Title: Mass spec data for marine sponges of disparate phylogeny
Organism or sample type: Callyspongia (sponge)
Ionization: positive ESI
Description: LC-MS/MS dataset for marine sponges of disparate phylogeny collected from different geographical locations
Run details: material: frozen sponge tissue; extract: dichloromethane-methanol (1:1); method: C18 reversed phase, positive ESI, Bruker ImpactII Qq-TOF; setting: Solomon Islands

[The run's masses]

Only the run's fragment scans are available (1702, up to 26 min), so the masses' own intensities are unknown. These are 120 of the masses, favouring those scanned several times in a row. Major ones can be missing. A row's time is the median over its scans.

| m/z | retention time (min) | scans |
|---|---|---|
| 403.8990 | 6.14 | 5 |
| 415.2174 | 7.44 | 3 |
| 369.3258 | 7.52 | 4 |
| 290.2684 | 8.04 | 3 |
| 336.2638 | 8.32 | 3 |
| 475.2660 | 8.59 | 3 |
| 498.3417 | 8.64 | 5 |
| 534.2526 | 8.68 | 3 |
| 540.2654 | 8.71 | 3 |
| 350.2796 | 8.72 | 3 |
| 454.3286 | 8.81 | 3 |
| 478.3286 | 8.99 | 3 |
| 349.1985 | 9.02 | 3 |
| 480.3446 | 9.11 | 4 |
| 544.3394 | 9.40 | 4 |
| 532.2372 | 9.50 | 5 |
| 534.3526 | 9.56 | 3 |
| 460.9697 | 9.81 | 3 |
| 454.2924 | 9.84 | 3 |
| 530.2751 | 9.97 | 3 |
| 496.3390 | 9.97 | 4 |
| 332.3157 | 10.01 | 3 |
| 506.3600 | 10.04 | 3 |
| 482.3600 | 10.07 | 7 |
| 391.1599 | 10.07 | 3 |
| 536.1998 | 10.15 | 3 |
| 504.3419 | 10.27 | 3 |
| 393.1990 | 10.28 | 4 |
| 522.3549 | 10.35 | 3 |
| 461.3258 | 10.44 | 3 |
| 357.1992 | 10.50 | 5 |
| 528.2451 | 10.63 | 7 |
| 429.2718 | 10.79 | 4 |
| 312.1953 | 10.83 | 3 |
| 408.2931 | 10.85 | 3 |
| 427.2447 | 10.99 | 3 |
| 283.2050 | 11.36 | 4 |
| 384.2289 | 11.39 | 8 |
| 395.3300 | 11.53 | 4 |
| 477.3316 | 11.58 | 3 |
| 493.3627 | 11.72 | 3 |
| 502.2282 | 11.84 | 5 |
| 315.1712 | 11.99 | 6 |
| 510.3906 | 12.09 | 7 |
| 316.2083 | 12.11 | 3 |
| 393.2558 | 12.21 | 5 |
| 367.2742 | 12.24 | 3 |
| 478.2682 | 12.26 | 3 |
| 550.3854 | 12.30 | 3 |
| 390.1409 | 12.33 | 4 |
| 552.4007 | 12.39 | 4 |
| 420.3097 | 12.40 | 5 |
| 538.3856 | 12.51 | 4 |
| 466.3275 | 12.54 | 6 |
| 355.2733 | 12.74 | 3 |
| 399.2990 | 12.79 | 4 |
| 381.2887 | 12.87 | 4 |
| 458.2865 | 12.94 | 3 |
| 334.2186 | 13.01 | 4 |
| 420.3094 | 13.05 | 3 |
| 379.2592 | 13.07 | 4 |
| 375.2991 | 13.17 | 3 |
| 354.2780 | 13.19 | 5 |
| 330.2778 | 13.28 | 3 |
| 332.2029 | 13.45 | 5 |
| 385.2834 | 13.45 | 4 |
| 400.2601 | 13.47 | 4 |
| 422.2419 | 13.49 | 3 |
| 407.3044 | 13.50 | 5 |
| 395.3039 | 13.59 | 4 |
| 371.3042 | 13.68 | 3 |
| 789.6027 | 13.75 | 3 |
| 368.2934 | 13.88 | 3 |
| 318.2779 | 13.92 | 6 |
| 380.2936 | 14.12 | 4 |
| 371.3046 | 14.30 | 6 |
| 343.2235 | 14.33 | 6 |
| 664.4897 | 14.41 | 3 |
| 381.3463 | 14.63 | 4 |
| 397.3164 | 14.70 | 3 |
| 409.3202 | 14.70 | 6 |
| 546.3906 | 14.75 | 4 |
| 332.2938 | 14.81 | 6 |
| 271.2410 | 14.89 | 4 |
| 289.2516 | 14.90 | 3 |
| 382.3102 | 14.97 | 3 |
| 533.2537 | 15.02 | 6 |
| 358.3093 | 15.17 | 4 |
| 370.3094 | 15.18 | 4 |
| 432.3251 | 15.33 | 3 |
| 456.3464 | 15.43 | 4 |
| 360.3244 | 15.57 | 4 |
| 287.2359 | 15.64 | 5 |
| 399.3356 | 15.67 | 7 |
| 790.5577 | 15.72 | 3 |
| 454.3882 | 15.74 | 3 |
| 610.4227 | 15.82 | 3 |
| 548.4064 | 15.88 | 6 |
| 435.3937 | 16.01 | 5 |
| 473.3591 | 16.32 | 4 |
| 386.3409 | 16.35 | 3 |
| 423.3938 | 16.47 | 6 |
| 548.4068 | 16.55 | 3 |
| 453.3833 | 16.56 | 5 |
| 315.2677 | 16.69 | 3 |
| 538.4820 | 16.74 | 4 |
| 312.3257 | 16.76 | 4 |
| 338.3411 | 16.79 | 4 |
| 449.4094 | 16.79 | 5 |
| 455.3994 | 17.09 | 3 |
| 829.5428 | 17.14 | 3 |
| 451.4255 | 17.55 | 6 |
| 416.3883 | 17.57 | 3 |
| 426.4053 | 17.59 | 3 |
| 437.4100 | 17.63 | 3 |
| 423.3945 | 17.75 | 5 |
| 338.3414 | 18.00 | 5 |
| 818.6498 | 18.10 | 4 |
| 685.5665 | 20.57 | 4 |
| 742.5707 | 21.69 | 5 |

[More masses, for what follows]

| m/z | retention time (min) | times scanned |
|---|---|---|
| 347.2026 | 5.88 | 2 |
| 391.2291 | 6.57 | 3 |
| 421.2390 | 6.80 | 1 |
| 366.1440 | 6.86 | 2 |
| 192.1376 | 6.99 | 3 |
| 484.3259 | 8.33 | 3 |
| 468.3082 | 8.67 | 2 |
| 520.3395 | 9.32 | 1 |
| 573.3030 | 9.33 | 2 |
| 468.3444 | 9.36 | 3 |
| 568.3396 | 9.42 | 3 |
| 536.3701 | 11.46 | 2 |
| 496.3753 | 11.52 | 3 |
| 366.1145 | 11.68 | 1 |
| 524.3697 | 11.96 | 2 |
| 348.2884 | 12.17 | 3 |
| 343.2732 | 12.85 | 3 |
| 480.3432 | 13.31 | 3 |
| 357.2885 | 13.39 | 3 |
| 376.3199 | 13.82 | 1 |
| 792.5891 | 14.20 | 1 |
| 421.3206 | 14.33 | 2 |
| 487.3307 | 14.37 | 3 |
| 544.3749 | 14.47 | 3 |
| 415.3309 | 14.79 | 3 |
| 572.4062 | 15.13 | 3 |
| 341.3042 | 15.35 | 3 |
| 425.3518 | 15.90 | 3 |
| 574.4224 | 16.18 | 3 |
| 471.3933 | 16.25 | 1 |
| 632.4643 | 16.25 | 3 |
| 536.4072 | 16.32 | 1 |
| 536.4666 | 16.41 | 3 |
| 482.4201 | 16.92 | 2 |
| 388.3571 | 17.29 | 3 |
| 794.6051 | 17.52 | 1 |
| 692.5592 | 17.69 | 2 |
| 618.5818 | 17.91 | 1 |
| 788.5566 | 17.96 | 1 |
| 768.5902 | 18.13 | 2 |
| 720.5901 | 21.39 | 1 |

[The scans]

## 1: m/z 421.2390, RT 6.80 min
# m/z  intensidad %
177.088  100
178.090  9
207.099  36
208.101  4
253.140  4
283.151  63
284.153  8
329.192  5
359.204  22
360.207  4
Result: Likely COCOCN(COC)c1nc(N(COC)COC)nc(N(COC)COC)n1 (C16H32N6O7, [M+H]+).
Assigned peaks: 207.099 = C8H11N6O+; 253.140 = C9H21N2O6+; 283.151 = C10H23N2O7+; 329.192 = C13H25N6O4+ loss of C3H8O3; 359.204 = C14H27N6O5+ from *CN(COC)c1nc(N(COC)COC)nc(N(COC)COC)n1
Candidates for C16H32N6O7 [M+H]+, with the chance of each: COCOCN(COC)c1nc(N(COC)COC)nc(N(COC)COC)n1: 0.75; other: 0.25

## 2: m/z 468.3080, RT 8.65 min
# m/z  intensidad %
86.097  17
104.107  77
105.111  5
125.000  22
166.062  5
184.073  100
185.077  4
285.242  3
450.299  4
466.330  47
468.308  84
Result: Level 3: LPC 14:0 | C22H46NO7P | [M+H]+.
Assigned peaks: 86.097 = C5H12N+; 104.107 = C5H14NO+; 125.000 = C2H6O4P+; 166.062 = C5H13NO3P+; 184.073 = C5H15NO4P+; 450.299 = C22H45NO6P+ loss of H2O; 468.308 = C22H47NO7P+ precursor

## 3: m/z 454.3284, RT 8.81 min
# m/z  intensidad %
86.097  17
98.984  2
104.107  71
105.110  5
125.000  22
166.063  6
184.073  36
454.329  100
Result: Probably LPC O-14:0, C22H48NO6P, as [M+H]+.
Assigned peaks: 86.097 = C5H12N+; 104.107 = C5H14NO+; 125.000 = C2H6O4P+; 166.063 = C5H13NO3P+; 184.073 = C5H15NO4P+; 454.329 = C22H49NO6P+ precursor

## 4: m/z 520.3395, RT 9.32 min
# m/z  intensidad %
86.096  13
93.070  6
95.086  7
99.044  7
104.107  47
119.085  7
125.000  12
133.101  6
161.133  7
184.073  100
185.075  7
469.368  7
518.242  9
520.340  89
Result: Fragments are those of a lysophosphatidylcholine. Mass fits LPC 18:2, C26H50NO7P, as [M+H]+.
Assigned peaks: 86.096 = C5H12N+; 93.070 = C7H9+; 95.086 = C7H11+; 99.044 = C5H7O2+; 104.107 = C5H14NO+; 119.085 = C9H11+; 125.000 = C2H6O4P+; 133.101 = C10H13+; 161.133 = C12H17+; 184.073 = C5H15NO4P+; 520.340 = C26H51NO7P+ precursor

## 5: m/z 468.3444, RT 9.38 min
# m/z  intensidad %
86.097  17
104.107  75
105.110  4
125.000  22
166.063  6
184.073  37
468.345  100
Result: Probably LPC O-15:0, C23H50NO6P, as [M+H]+.
Assigned peaks: 86.097 = C5H12N+; 104.107 = C5H14NO+; 125.000 = C2H6O4P+; 166.063 = C5H13NO3P+; 184.073 = C5H15NO4P+; 468.345 = C23H51NO6P+ precursor

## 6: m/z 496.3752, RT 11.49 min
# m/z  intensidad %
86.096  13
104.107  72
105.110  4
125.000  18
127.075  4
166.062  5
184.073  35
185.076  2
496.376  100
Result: Probably LPC O-17:0, C25H54NO6P, as [M+H]+.
Assigned peaks: 86.096 = C5H12N+; 104.107 = C5H14NO+; 125.000 = C2H6O4P+; 127.075 = C7H11O2+; 166.062 = C5H13NO3P+; 184.073 = C5H15NO4P+; 496.376 = C25H55NO6P+ precursor

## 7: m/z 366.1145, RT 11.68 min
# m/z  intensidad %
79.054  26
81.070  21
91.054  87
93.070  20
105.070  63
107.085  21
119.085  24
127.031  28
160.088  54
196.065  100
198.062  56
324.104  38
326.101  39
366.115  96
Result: [M+H]+ of C17H26Cl3NO; a weak lead is Taveuniamide F, CC(=O)NC(CCCC#CC=CCl)CCCCCCC(Cl)Cl or something close to it.
Assigned peaks: 79.054 = C6H7+; 81.070 = C6H9+; 91.054 = C7H7+; 93.070 = C7H9+; 105.070 = C8H9+; 107.085 = C8H11+; 119.085 = C9H11+; 127.031 = C7H8Cl+; 160.088 = C8H15ClN+; 196.065 = C8H16Cl2N+; 324.104 = C15H25Cl3N+ loss of C2H2O; 366.115 = C17H27Cl3NO+ precursor

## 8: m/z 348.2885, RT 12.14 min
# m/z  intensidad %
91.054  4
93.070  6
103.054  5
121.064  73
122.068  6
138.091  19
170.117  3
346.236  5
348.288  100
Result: Level 2: C22H37NO2 | [M+H]+ | CCCCCCCCCCCCCC(=O)NCCc1ccc(O)cc1 Branching and double-bond position are not determined by this spectrum.
Assigned peaks: 91.054 = C7H7+; 93.070 = C7H9+; 103.054 = C8H7+; 121.064 = C8H9O+; 138.091 = C8H12NO+; 348.288 = C22H38NO2+ precursor

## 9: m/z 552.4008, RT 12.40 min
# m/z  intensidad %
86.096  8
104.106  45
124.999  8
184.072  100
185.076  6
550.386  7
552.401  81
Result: Fragments are those of a lysophosphatidylcholine. Mass fits LPC 20:0, C28H58NO7P, as [M+H]+.
Assigned peaks: 86.096 = C5H12N+; 104.106 = C5H14NO+; 124.999 = C2H6O4P+; 184.072 = C5H15NO4P+; 552.401 = C28H59NO7P+ precursor

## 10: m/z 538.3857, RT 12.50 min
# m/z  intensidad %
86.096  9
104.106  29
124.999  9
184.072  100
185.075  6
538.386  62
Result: [M+H]+ of LPC 19:0, C27H56NO7P (rule-based lipid annotation).
Assigned peaks: 86.096 = C5H12N+; 104.106 = C5H14NO+; 124.999 = C2H6O4P+; 184.072 = C5H15NO4P+; 538.386 = C27H57NO7P+ precursor

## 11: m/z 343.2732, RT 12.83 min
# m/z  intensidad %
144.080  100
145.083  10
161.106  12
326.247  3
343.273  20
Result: Level 2: tryptamine-C12:0 | C22H34N2O | [M+H]+ | CCCCCCCCCCCC(=O)NCCc1c[nH]c2ccccc12 Chain isomers are possible.
Assigned peaks: 144.080 = C10H10N+; 161.106 = C10H13N2+; 326.247 = C22H32NO+ loss of NH3; 343.273 = C22H35N2O+ precursor

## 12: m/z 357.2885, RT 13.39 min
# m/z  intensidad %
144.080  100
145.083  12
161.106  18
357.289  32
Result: Level 2: tryptamine-C13:0 | C23H36N2O | [M+H]+ | CCCCCCCCCCCCC(=O)NCCc1c[nH]c2ccccc12 Branching and double-bond position are not determined by this spectrum.
Assigned peaks: 144.080 = C10H10N+; 161.106 = C10H13N2+; 357.289 = C23H37N2O+ precursor

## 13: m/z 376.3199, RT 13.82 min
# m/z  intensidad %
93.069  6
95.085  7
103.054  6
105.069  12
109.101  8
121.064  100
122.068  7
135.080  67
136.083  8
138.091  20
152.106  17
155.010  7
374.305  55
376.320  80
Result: [M+H]+ of C24H41NO2; a weak lead is N-[2-(4-hydroxyphenyl)ethyl]hexadecanamide, CCCCCCCCCCCCCCCC(=O)NCCc1ccc(O)cc1 or something close to it.
Assigned peaks: 93.069 = C7H9+; 95.085 = C7H11+; 103.054 = C8H7+; 105.069 = C8H9+; 109.101 = C8H13+; 121.064 = C8H9O+; 135.080 = C9H11O+; 138.091 = C8H12NO+; 152.106 = C9H14NO+; 376.320 = C24H42NO2+ precursor
Candidates for C24H41NO2 [M+H]+, with the chance of each: N-[2-(4-hydroxyphenyl)ethyl]hexadecanamide, CCCCCCCCCCCCCCCC(=O)NCCc1ccc(O)cc1: 0.18; other: 0.82

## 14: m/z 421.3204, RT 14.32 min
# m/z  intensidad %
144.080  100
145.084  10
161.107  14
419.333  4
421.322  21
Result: FA 18:3 amide of tryptamine, C28H40N2O, [M+H]+ (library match).
Assigned peaks: 144.080 = C10H10N+; 161.107 = C10H13N2+; 421.322 = C28H41N2O+ precursor

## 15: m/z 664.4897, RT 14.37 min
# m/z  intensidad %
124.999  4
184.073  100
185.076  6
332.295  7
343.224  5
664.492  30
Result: Level 3: PC 27:0 | C35H70NO8P | [M+H]+.
Assigned peaks: 184.073 = C5H15NO4P+; 332.295 = C22H38NO+; 664.492 = C35H71NO8P+ precursor

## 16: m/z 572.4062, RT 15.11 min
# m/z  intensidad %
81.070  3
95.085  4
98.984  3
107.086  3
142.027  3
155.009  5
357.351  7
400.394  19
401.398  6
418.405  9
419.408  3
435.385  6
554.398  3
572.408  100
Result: A weak lead: LPE O-26:4, C31H58NO6P, [M+H]+.
Assigned peaks: 81.070 = C6H9+; 95.085 = C7H11+; 98.984 = H4O4P+; 107.086 = C8H11+; 142.027 = C2H9NO4P+; 155.009 = C3H8O5P+; 357.351 = C26H45+; 400.394 = C28H50N+; 418.405 = C28H52NO+; 435.385 = C28H51O3+; 554.398 = C31H57NO5P+ loss of H2O; 572.408 = C31H59NO6P+ precursor

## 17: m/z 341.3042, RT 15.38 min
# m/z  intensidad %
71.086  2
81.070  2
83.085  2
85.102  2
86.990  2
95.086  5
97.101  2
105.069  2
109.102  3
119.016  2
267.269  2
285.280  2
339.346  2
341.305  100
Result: Probably MG 18:0, C21H42O4, as [M+H-H2O]+.
Assigned peaks: 71.086 = C5H11+; 81.070 = C6H9+; 83.085 = C6H11+; 85.102 = C6H13+; 95.086 = C7H11+; 97.101 = C7H13+; 105.069 = C8H9+; 109.102 = C8H13+; 267.269 = C18H35O+ loss of C3H6O2; 285.280 = C18H37O2+ loss of C3H4O; 341.305 = C21H41O3+ precursor

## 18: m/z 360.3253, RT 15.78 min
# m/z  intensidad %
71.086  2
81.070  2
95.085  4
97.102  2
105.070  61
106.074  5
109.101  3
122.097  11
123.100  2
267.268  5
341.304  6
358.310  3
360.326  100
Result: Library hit: C16 0 N-Acyl 2-phenylethylamine; C24H41NO; [M+H]+; CCCCCCCCCCCCCCCC(=O)NCCc1ccccc1. Branching and double-bond position are not determined by this spectrum.
Assigned peaks: 95.085 = C7H11+; 97.102 = C7H13+; 105.070 = C8H9+; 109.101 = C8H13+; 122.097 = C8H12N+; 360.326 = C24H42NO+ precursor

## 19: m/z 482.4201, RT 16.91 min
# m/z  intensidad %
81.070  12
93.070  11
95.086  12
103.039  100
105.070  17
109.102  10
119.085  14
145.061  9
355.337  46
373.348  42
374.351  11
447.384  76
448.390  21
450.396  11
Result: A weak lead: MG 26:3, C29H52O4, [M+NH4]+.
Assigned peaks: 81.070 = C6H9+; 93.070 = C7H9+; 95.086 = C7H11+; 103.039 = C4H7O3+; 105.070 = C8H9+; 109.102 = C8H13+; 119.085 = C9H11+; 355.337 = C26H43+; 373.348 = C26H45O+; 447.384 = C29H51O3+ loss of H2O + NH3

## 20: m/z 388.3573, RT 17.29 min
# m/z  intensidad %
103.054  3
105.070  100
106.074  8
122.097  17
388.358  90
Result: Level 2: C26H45NO | [M+H]+ | C(Cc1ccccc1)NC(=O)CCCCCCCCCCCCCCCCC Chain, branch and double-bond positions are not determined.
Assigned peaks: 103.054 = C8H7+; 105.070 = C8H9+; 122.097 = C8H12N+; 388.358 = C26H46NO+ precursor

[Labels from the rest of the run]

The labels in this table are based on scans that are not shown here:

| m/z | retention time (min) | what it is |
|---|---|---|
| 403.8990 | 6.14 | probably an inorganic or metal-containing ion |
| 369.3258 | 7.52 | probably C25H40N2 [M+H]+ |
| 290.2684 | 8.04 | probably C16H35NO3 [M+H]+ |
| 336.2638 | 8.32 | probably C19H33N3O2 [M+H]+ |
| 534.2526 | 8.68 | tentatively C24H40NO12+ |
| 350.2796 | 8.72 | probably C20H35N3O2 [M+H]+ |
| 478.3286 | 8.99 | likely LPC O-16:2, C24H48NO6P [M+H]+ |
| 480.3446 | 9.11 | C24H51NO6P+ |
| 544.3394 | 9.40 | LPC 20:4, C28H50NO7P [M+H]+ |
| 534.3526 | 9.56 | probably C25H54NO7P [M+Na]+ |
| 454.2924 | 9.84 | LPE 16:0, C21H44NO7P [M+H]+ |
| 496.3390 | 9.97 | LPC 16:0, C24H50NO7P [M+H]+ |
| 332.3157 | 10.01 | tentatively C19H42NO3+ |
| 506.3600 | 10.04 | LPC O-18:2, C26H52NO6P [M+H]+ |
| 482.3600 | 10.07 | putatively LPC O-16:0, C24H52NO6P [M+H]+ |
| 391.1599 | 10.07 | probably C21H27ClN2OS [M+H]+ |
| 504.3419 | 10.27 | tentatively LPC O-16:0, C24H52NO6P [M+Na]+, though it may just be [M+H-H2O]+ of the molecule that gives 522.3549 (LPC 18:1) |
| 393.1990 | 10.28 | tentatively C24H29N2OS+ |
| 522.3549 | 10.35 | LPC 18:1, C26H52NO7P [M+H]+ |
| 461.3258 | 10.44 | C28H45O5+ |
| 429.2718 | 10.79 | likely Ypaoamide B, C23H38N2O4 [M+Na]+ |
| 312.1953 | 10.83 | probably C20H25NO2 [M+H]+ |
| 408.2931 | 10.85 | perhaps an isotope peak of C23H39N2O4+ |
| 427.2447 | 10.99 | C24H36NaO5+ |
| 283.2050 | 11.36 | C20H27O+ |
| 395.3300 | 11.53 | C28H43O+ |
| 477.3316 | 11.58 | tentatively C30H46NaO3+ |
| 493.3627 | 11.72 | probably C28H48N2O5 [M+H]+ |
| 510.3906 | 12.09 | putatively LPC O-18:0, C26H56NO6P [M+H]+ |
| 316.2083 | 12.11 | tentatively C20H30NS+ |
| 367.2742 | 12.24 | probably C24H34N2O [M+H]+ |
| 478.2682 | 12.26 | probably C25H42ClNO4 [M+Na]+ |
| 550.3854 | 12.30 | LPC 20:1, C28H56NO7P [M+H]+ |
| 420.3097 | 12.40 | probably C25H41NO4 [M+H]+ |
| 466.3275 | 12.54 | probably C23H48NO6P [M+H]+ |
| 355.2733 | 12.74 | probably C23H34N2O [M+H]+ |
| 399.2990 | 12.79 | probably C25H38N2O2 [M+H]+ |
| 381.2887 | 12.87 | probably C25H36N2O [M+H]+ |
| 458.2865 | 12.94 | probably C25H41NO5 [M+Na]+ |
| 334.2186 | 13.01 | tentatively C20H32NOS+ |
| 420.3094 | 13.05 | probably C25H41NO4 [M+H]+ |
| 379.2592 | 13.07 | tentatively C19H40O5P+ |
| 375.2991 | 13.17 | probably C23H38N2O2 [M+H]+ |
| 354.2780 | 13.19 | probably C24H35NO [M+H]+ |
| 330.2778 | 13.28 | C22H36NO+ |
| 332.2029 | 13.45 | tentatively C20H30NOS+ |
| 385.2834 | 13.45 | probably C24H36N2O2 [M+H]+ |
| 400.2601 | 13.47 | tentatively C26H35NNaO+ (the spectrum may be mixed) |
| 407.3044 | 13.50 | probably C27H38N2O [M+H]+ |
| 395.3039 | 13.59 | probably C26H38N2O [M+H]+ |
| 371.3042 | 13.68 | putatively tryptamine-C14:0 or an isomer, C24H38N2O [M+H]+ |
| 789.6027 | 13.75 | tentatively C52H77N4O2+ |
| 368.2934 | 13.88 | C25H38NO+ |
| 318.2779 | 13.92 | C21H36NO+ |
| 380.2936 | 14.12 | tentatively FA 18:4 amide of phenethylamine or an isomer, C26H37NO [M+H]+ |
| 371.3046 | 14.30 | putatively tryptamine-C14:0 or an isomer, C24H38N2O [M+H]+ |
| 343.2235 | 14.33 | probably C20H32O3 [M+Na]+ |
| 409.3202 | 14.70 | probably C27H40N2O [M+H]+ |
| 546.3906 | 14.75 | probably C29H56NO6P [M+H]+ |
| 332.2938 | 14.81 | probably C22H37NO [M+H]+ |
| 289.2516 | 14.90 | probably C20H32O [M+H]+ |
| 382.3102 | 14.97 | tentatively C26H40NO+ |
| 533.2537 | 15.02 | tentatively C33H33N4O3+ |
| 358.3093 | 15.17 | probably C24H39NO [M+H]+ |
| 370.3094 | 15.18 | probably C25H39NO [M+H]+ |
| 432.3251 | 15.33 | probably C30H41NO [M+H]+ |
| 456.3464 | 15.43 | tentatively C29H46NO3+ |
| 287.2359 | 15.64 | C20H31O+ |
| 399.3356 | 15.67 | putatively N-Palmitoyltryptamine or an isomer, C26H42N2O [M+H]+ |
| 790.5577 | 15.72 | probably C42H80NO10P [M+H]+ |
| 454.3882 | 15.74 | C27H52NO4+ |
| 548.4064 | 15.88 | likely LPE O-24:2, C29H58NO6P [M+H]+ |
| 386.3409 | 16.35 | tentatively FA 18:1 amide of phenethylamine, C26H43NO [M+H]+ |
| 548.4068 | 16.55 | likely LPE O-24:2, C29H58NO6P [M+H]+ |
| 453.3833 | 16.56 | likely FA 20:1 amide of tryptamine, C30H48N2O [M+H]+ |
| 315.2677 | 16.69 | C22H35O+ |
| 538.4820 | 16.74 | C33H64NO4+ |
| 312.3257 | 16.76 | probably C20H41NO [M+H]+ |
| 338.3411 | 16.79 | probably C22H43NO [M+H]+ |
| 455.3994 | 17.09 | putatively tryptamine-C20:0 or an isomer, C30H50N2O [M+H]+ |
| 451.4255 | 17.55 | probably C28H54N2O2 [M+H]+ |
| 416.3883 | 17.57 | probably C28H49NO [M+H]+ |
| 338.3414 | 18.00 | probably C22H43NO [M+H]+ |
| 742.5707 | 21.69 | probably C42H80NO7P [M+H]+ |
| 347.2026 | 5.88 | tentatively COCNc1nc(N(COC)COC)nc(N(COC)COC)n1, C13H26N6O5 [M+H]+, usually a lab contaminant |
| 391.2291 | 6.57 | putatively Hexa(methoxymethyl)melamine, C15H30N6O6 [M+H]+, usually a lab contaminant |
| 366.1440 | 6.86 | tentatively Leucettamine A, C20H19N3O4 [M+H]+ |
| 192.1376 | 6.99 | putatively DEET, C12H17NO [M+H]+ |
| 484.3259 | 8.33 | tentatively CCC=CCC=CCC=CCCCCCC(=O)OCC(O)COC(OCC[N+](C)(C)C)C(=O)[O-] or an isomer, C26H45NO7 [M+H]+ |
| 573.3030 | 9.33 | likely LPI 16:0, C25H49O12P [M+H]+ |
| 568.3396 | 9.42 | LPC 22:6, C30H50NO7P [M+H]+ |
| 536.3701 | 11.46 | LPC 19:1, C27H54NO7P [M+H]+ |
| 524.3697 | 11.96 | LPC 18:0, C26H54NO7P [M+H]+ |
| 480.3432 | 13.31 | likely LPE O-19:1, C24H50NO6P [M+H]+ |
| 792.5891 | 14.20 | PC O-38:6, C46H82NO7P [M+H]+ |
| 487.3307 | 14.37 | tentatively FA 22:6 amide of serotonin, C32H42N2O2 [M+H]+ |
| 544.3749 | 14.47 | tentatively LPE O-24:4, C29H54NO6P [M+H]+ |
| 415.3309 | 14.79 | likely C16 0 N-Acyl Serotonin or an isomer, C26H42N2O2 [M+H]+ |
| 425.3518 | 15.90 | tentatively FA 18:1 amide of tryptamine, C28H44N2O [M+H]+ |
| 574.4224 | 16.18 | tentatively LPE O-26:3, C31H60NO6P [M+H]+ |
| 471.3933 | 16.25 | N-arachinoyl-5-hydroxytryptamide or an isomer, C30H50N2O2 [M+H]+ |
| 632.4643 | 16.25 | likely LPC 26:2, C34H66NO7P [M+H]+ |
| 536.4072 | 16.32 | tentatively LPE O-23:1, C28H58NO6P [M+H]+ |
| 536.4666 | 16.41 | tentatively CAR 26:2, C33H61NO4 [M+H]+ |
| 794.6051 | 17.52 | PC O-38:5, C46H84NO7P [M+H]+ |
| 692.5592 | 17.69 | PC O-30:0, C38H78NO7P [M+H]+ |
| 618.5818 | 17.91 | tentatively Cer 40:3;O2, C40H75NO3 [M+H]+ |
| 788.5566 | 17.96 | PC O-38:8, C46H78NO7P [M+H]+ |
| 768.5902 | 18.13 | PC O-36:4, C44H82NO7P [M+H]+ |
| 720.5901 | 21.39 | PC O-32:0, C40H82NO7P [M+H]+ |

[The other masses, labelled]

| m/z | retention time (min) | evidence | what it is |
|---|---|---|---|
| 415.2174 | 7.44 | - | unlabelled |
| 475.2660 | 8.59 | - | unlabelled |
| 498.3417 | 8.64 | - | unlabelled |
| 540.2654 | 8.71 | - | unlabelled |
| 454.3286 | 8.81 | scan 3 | likely LPC O-14:0, C22H48NO6P [M+H]+ |
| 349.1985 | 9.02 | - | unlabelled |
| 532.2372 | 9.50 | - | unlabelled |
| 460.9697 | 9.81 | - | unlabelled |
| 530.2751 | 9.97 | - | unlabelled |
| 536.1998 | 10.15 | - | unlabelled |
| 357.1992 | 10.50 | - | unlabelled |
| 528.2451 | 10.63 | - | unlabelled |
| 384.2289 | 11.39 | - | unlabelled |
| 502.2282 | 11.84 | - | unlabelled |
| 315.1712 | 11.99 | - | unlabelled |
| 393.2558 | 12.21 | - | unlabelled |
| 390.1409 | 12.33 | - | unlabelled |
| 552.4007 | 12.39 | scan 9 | LPC 20:0, C28H58NO7P [M+H]+ |
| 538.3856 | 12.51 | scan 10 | LPC 19:0, C27H56NO7P [M+H]+ |
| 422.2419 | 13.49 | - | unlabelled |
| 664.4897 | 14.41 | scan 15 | PC 27:0, C35H70NO8P [M+H]+ |
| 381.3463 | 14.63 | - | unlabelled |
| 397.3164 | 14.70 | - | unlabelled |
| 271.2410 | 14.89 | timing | probably [M+H-H2O]+ of the molecule that gives 289.2516 (C20H32O) |
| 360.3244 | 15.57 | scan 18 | putatively C16 0 N-Acyl 2-phenylethylamine or an isomer, C24H41NO [M+H]+ |
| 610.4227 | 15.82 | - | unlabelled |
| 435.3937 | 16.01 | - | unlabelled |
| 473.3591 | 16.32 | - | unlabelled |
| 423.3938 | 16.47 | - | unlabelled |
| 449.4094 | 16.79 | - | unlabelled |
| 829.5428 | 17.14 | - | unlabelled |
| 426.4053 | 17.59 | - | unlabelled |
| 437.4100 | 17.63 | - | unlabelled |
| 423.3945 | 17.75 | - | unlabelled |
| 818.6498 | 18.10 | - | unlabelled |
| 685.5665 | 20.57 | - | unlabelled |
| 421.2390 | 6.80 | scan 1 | likely COCOCN(COC)c1nc(N(COC)COC)nc(N(COC)COC)n1, C16H32N6O7 [M+H]+, usually a lab contaminant |
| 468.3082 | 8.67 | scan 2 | LPC 14:0, C22H46NO7P [M+H]+ |
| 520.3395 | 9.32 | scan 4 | LPC 18:2, C26H50NO7P [M+H]+ |
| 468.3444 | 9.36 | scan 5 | likely LPC O-15:0, C23H50NO6P [M+H]+ |
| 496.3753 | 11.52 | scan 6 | likely LPC O-17:0, C25H54NO6P [M+H]+ |
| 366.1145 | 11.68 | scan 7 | tentatively Taveuniamide F or an isomer, C17H26Cl3NO [M+H]+ |
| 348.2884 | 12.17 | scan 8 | putatively CCCCCCCCCCCCCC(=O)NCCc1ccc(O)cc1 or an isomer, C22H37NO2 [M+H]+ |
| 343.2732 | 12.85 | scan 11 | putatively tryptamine-C12:0 or an isomer, C22H34N2O [M+H]+ |
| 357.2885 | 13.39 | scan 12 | putatively tryptamine-C13:0 or an isomer, C23H36N2O [M+H]+ |
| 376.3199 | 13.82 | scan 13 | tentatively N-[2-(4-hydroxyphenyl)ethyl]hexadecanamide or an isomer, C24H41NO2 [M+H]+ |
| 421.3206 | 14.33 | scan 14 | putatively FA 18:3 amide of tryptamine, C28H40N2O [M+H]+ |
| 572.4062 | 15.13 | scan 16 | tentatively LPE O-26:4, C31H58NO6P [M+H]+ |
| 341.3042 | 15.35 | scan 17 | likely MG 18:0, C21H42O4 [M+H-H2O]+ |
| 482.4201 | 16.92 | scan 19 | tentatively MG 26:3, C29H52O4 [M+NH4]+ |
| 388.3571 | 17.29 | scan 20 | putatively CCCCCCCCCCCCCCCCCC(=O)NCCc1ccccc1 or an isomer, C26H45NO [M+H]+ |

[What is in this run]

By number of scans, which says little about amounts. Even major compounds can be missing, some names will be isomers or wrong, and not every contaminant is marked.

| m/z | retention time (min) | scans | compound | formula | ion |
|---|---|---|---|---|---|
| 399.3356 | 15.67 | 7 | putatively N-Palmitoyltryptamine or an isomer | C26H42N2O | [M+H]+ |
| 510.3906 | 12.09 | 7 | putatively LPC O-18:0 | C26H56NO6P | [M+H]+ |
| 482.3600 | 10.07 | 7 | putatively LPC O-16:0 | C24H52NO6P | [M+H]+ |
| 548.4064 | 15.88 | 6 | likely LPE O-24:2 | C29H58NO6P | [M+H]+ |
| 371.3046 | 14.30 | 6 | putatively tryptamine-C14:0 or an isomer | C24H38N2O | [M+H]+ |
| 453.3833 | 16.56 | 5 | likely FA 20:1 amide of tryptamine | C30H48N2O | [M+H]+ |
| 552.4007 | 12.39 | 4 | LPC 20:0 | C28H58NO7P | [M+H]+ |
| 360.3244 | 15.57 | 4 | putatively C16 0 N-Acyl 2-phenylethylamine or an isomer | C24H41NO | [M+H]+ |
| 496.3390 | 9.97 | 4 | LPC 16:0 | C24H50NO7P | [M+H]+ |
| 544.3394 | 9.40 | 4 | LPC 20:4 | C28H50NO7P | [M+H]+ |
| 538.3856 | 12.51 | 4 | LPC 19:0 | C27H56NO7P | [M+H]+ |
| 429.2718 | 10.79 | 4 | likely Ypaoamide B | C23H38N2O4 | [M+Na]+ |
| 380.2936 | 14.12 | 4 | tentatively FA 18:4 amide of phenethylamine or an isomer | C26H37NO | [M+H]+ |
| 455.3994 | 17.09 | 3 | putatively tryptamine-C20:0 or an isomer | C30H50N2O | [M+H]+ |
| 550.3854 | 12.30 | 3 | LPC 20:1 | C28H56NO7P | [M+H]+ |
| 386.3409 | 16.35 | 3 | tentatively FA 18:1 amide of phenethylamine | C26H43NO | [M+H]+ |
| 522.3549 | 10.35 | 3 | LPC 18:1 | C26H52NO7P | [M+H]+ |
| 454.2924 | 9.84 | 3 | LPE 16:0 | C21H44NO7P | [M+H]+ |
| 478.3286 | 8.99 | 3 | likely LPC O-16:2 | C24H48NO6P | [M+H]+ |
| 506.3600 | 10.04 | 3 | LPC O-18:2 | C26H52NO6P | [M+H]+ |
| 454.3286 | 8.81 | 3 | likely LPC O-14:0 | C22H48NO6P | [M+H]+ |
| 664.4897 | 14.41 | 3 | PC 27:0 | C35H70NO8P | [M+H]+ |
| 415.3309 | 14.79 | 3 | likely C16 0 N-Acyl Serotonin or an isomer | C26H42N2O2 | [M+H]+ |
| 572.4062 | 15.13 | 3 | tentatively LPE O-26:4 | C31H58NO6P | [M+H]+ |
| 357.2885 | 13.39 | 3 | putatively tryptamine-C13:0 or an isomer | C23H36N2O | [M+H]+ |
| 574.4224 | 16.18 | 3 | tentatively LPE O-26:3 | C31H60NO6P | [M+H]+ |
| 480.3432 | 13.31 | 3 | likely LPE O-19:1 | C24H50NO6P | [M+H]+ |
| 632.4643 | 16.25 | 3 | likely LPC 26:2 | C34H66NO7P | [M+H]+ |
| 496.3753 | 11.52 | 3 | likely LPC O-17:0 | C25H54NO6P | [M+H]+ |
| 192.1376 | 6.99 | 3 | putatively DEET | C12H17NO | [M+H]+ |
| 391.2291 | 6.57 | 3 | putatively Hexa(methoxymethyl)melamine, usually a lab contaminant | C15H30N6O6 | [M+H]+ |
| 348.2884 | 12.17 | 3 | putatively CCCCCCCCCCCCCC(=O)NCCc1ccc(O)cc1 or an isomer | C22H37NO2 | [M+H]+ |
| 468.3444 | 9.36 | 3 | likely LPC O-15:0 | C23H50NO6P | [M+H]+ |
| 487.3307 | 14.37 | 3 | tentatively FA 22:6 amide of serotonin | C32H42N2O2 | [M+H]+ |
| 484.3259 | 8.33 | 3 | tentatively CCC=CCC=CCC=CCCCCCC(=O)OCC(O)COC(OCC[N+](C)(C)C)C(=O)[O-] or an isomer | C26H45NO7 | [M+H]+ |
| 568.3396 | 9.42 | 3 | LPC 22:6 | C30H50NO7P | [M+H]+ |
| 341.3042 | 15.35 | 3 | likely MG 18:0 | C21H42O4 | [M+H-H2O]+ |
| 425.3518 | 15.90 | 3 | tentatively FA 18:1 amide of tryptamine | C28H44N2O | [M+H]+ |
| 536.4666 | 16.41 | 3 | tentatively CAR 26:2 | C33H61NO4 | [M+H]+ |
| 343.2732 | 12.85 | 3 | putatively tryptamine-C12:0 or an isomer | C22H34N2O | [M+H]+ |
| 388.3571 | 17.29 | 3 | putatively CCCCCCCCCCCCCCCCCC(=O)NCCc1ccccc1 or an isomer | C26H45NO | [M+H]+ |
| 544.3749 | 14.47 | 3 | tentatively LPE O-24:4 | C29H54NO6P | [M+H]+ |
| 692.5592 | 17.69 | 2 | PC O-30:0 | C38H78NO7P | [M+H]+ |
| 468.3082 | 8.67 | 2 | LPC 14:0 | C22H46NO7P | [M+H]+ |
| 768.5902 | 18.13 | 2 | PC O-36:4 | C44H82NO7P | [M+H]+ |
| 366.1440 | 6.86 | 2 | tentatively Leucettamine A | C20H19N3O4 | [M+H]+ |
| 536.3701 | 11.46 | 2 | LPC 19:1 | C27H54NO7P | [M+H]+ |
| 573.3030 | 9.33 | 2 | likely LPI 16:0 | C25H49O12P | [M+H]+ |
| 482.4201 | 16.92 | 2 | tentatively MG 26:3 | C29H52O4 | [M+NH4]+ |
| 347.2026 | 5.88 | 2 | tentatively COCNc1nc(N(COC)COC)nc(N(COC)COC)n1, usually a lab contaminant | C13H26N6O5 | [M+H]+ |
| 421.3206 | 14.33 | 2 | putatively FA 18:3 amide of tryptamine | C28H40N2O | [M+H]+ |
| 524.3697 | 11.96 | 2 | LPC 18:0 | C26H54NO7P | [M+H]+ |
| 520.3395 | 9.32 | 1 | LPC 18:2 | C26H50NO7P | [M+H]+ |
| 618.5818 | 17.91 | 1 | tentatively Cer 40:3;O2 | C40H75NO3 | [M+H]+ |
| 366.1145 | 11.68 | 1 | tentatively Taveuniamide F or an isomer | C17H26Cl3NO | [M+H]+ |
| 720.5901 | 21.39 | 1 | PC O-32:0 | C40H82NO7P | [M+H]+ |
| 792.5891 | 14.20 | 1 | PC O-38:6 | C46H82NO7P | [M+H]+ |
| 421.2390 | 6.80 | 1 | likely COCOCN(COC)c1nc(N(COC)COC)nc(N(COC)COC)n1, usually a lab contaminant | C16H32N6O7 | [M+H]+ |
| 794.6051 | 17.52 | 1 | PC O-38:5 | C46H84NO7P | [M+H]+ |
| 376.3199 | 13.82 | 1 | tentatively N-[2-(4-hydroxyphenyl)ethyl]hexadecanamide or an isomer | C24H41NO2 | [M+H]+ |
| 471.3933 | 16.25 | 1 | N-arachinoyl-5-hydroxytryptamide or an isomer | C30H50N2O2 | [M+H]+ |
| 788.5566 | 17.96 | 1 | PC O-38:8 | C46H78NO7P | [M+H]+ |
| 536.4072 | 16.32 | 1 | tentatively LPE O-23:1 | C28H58NO6P | [M+H]+ |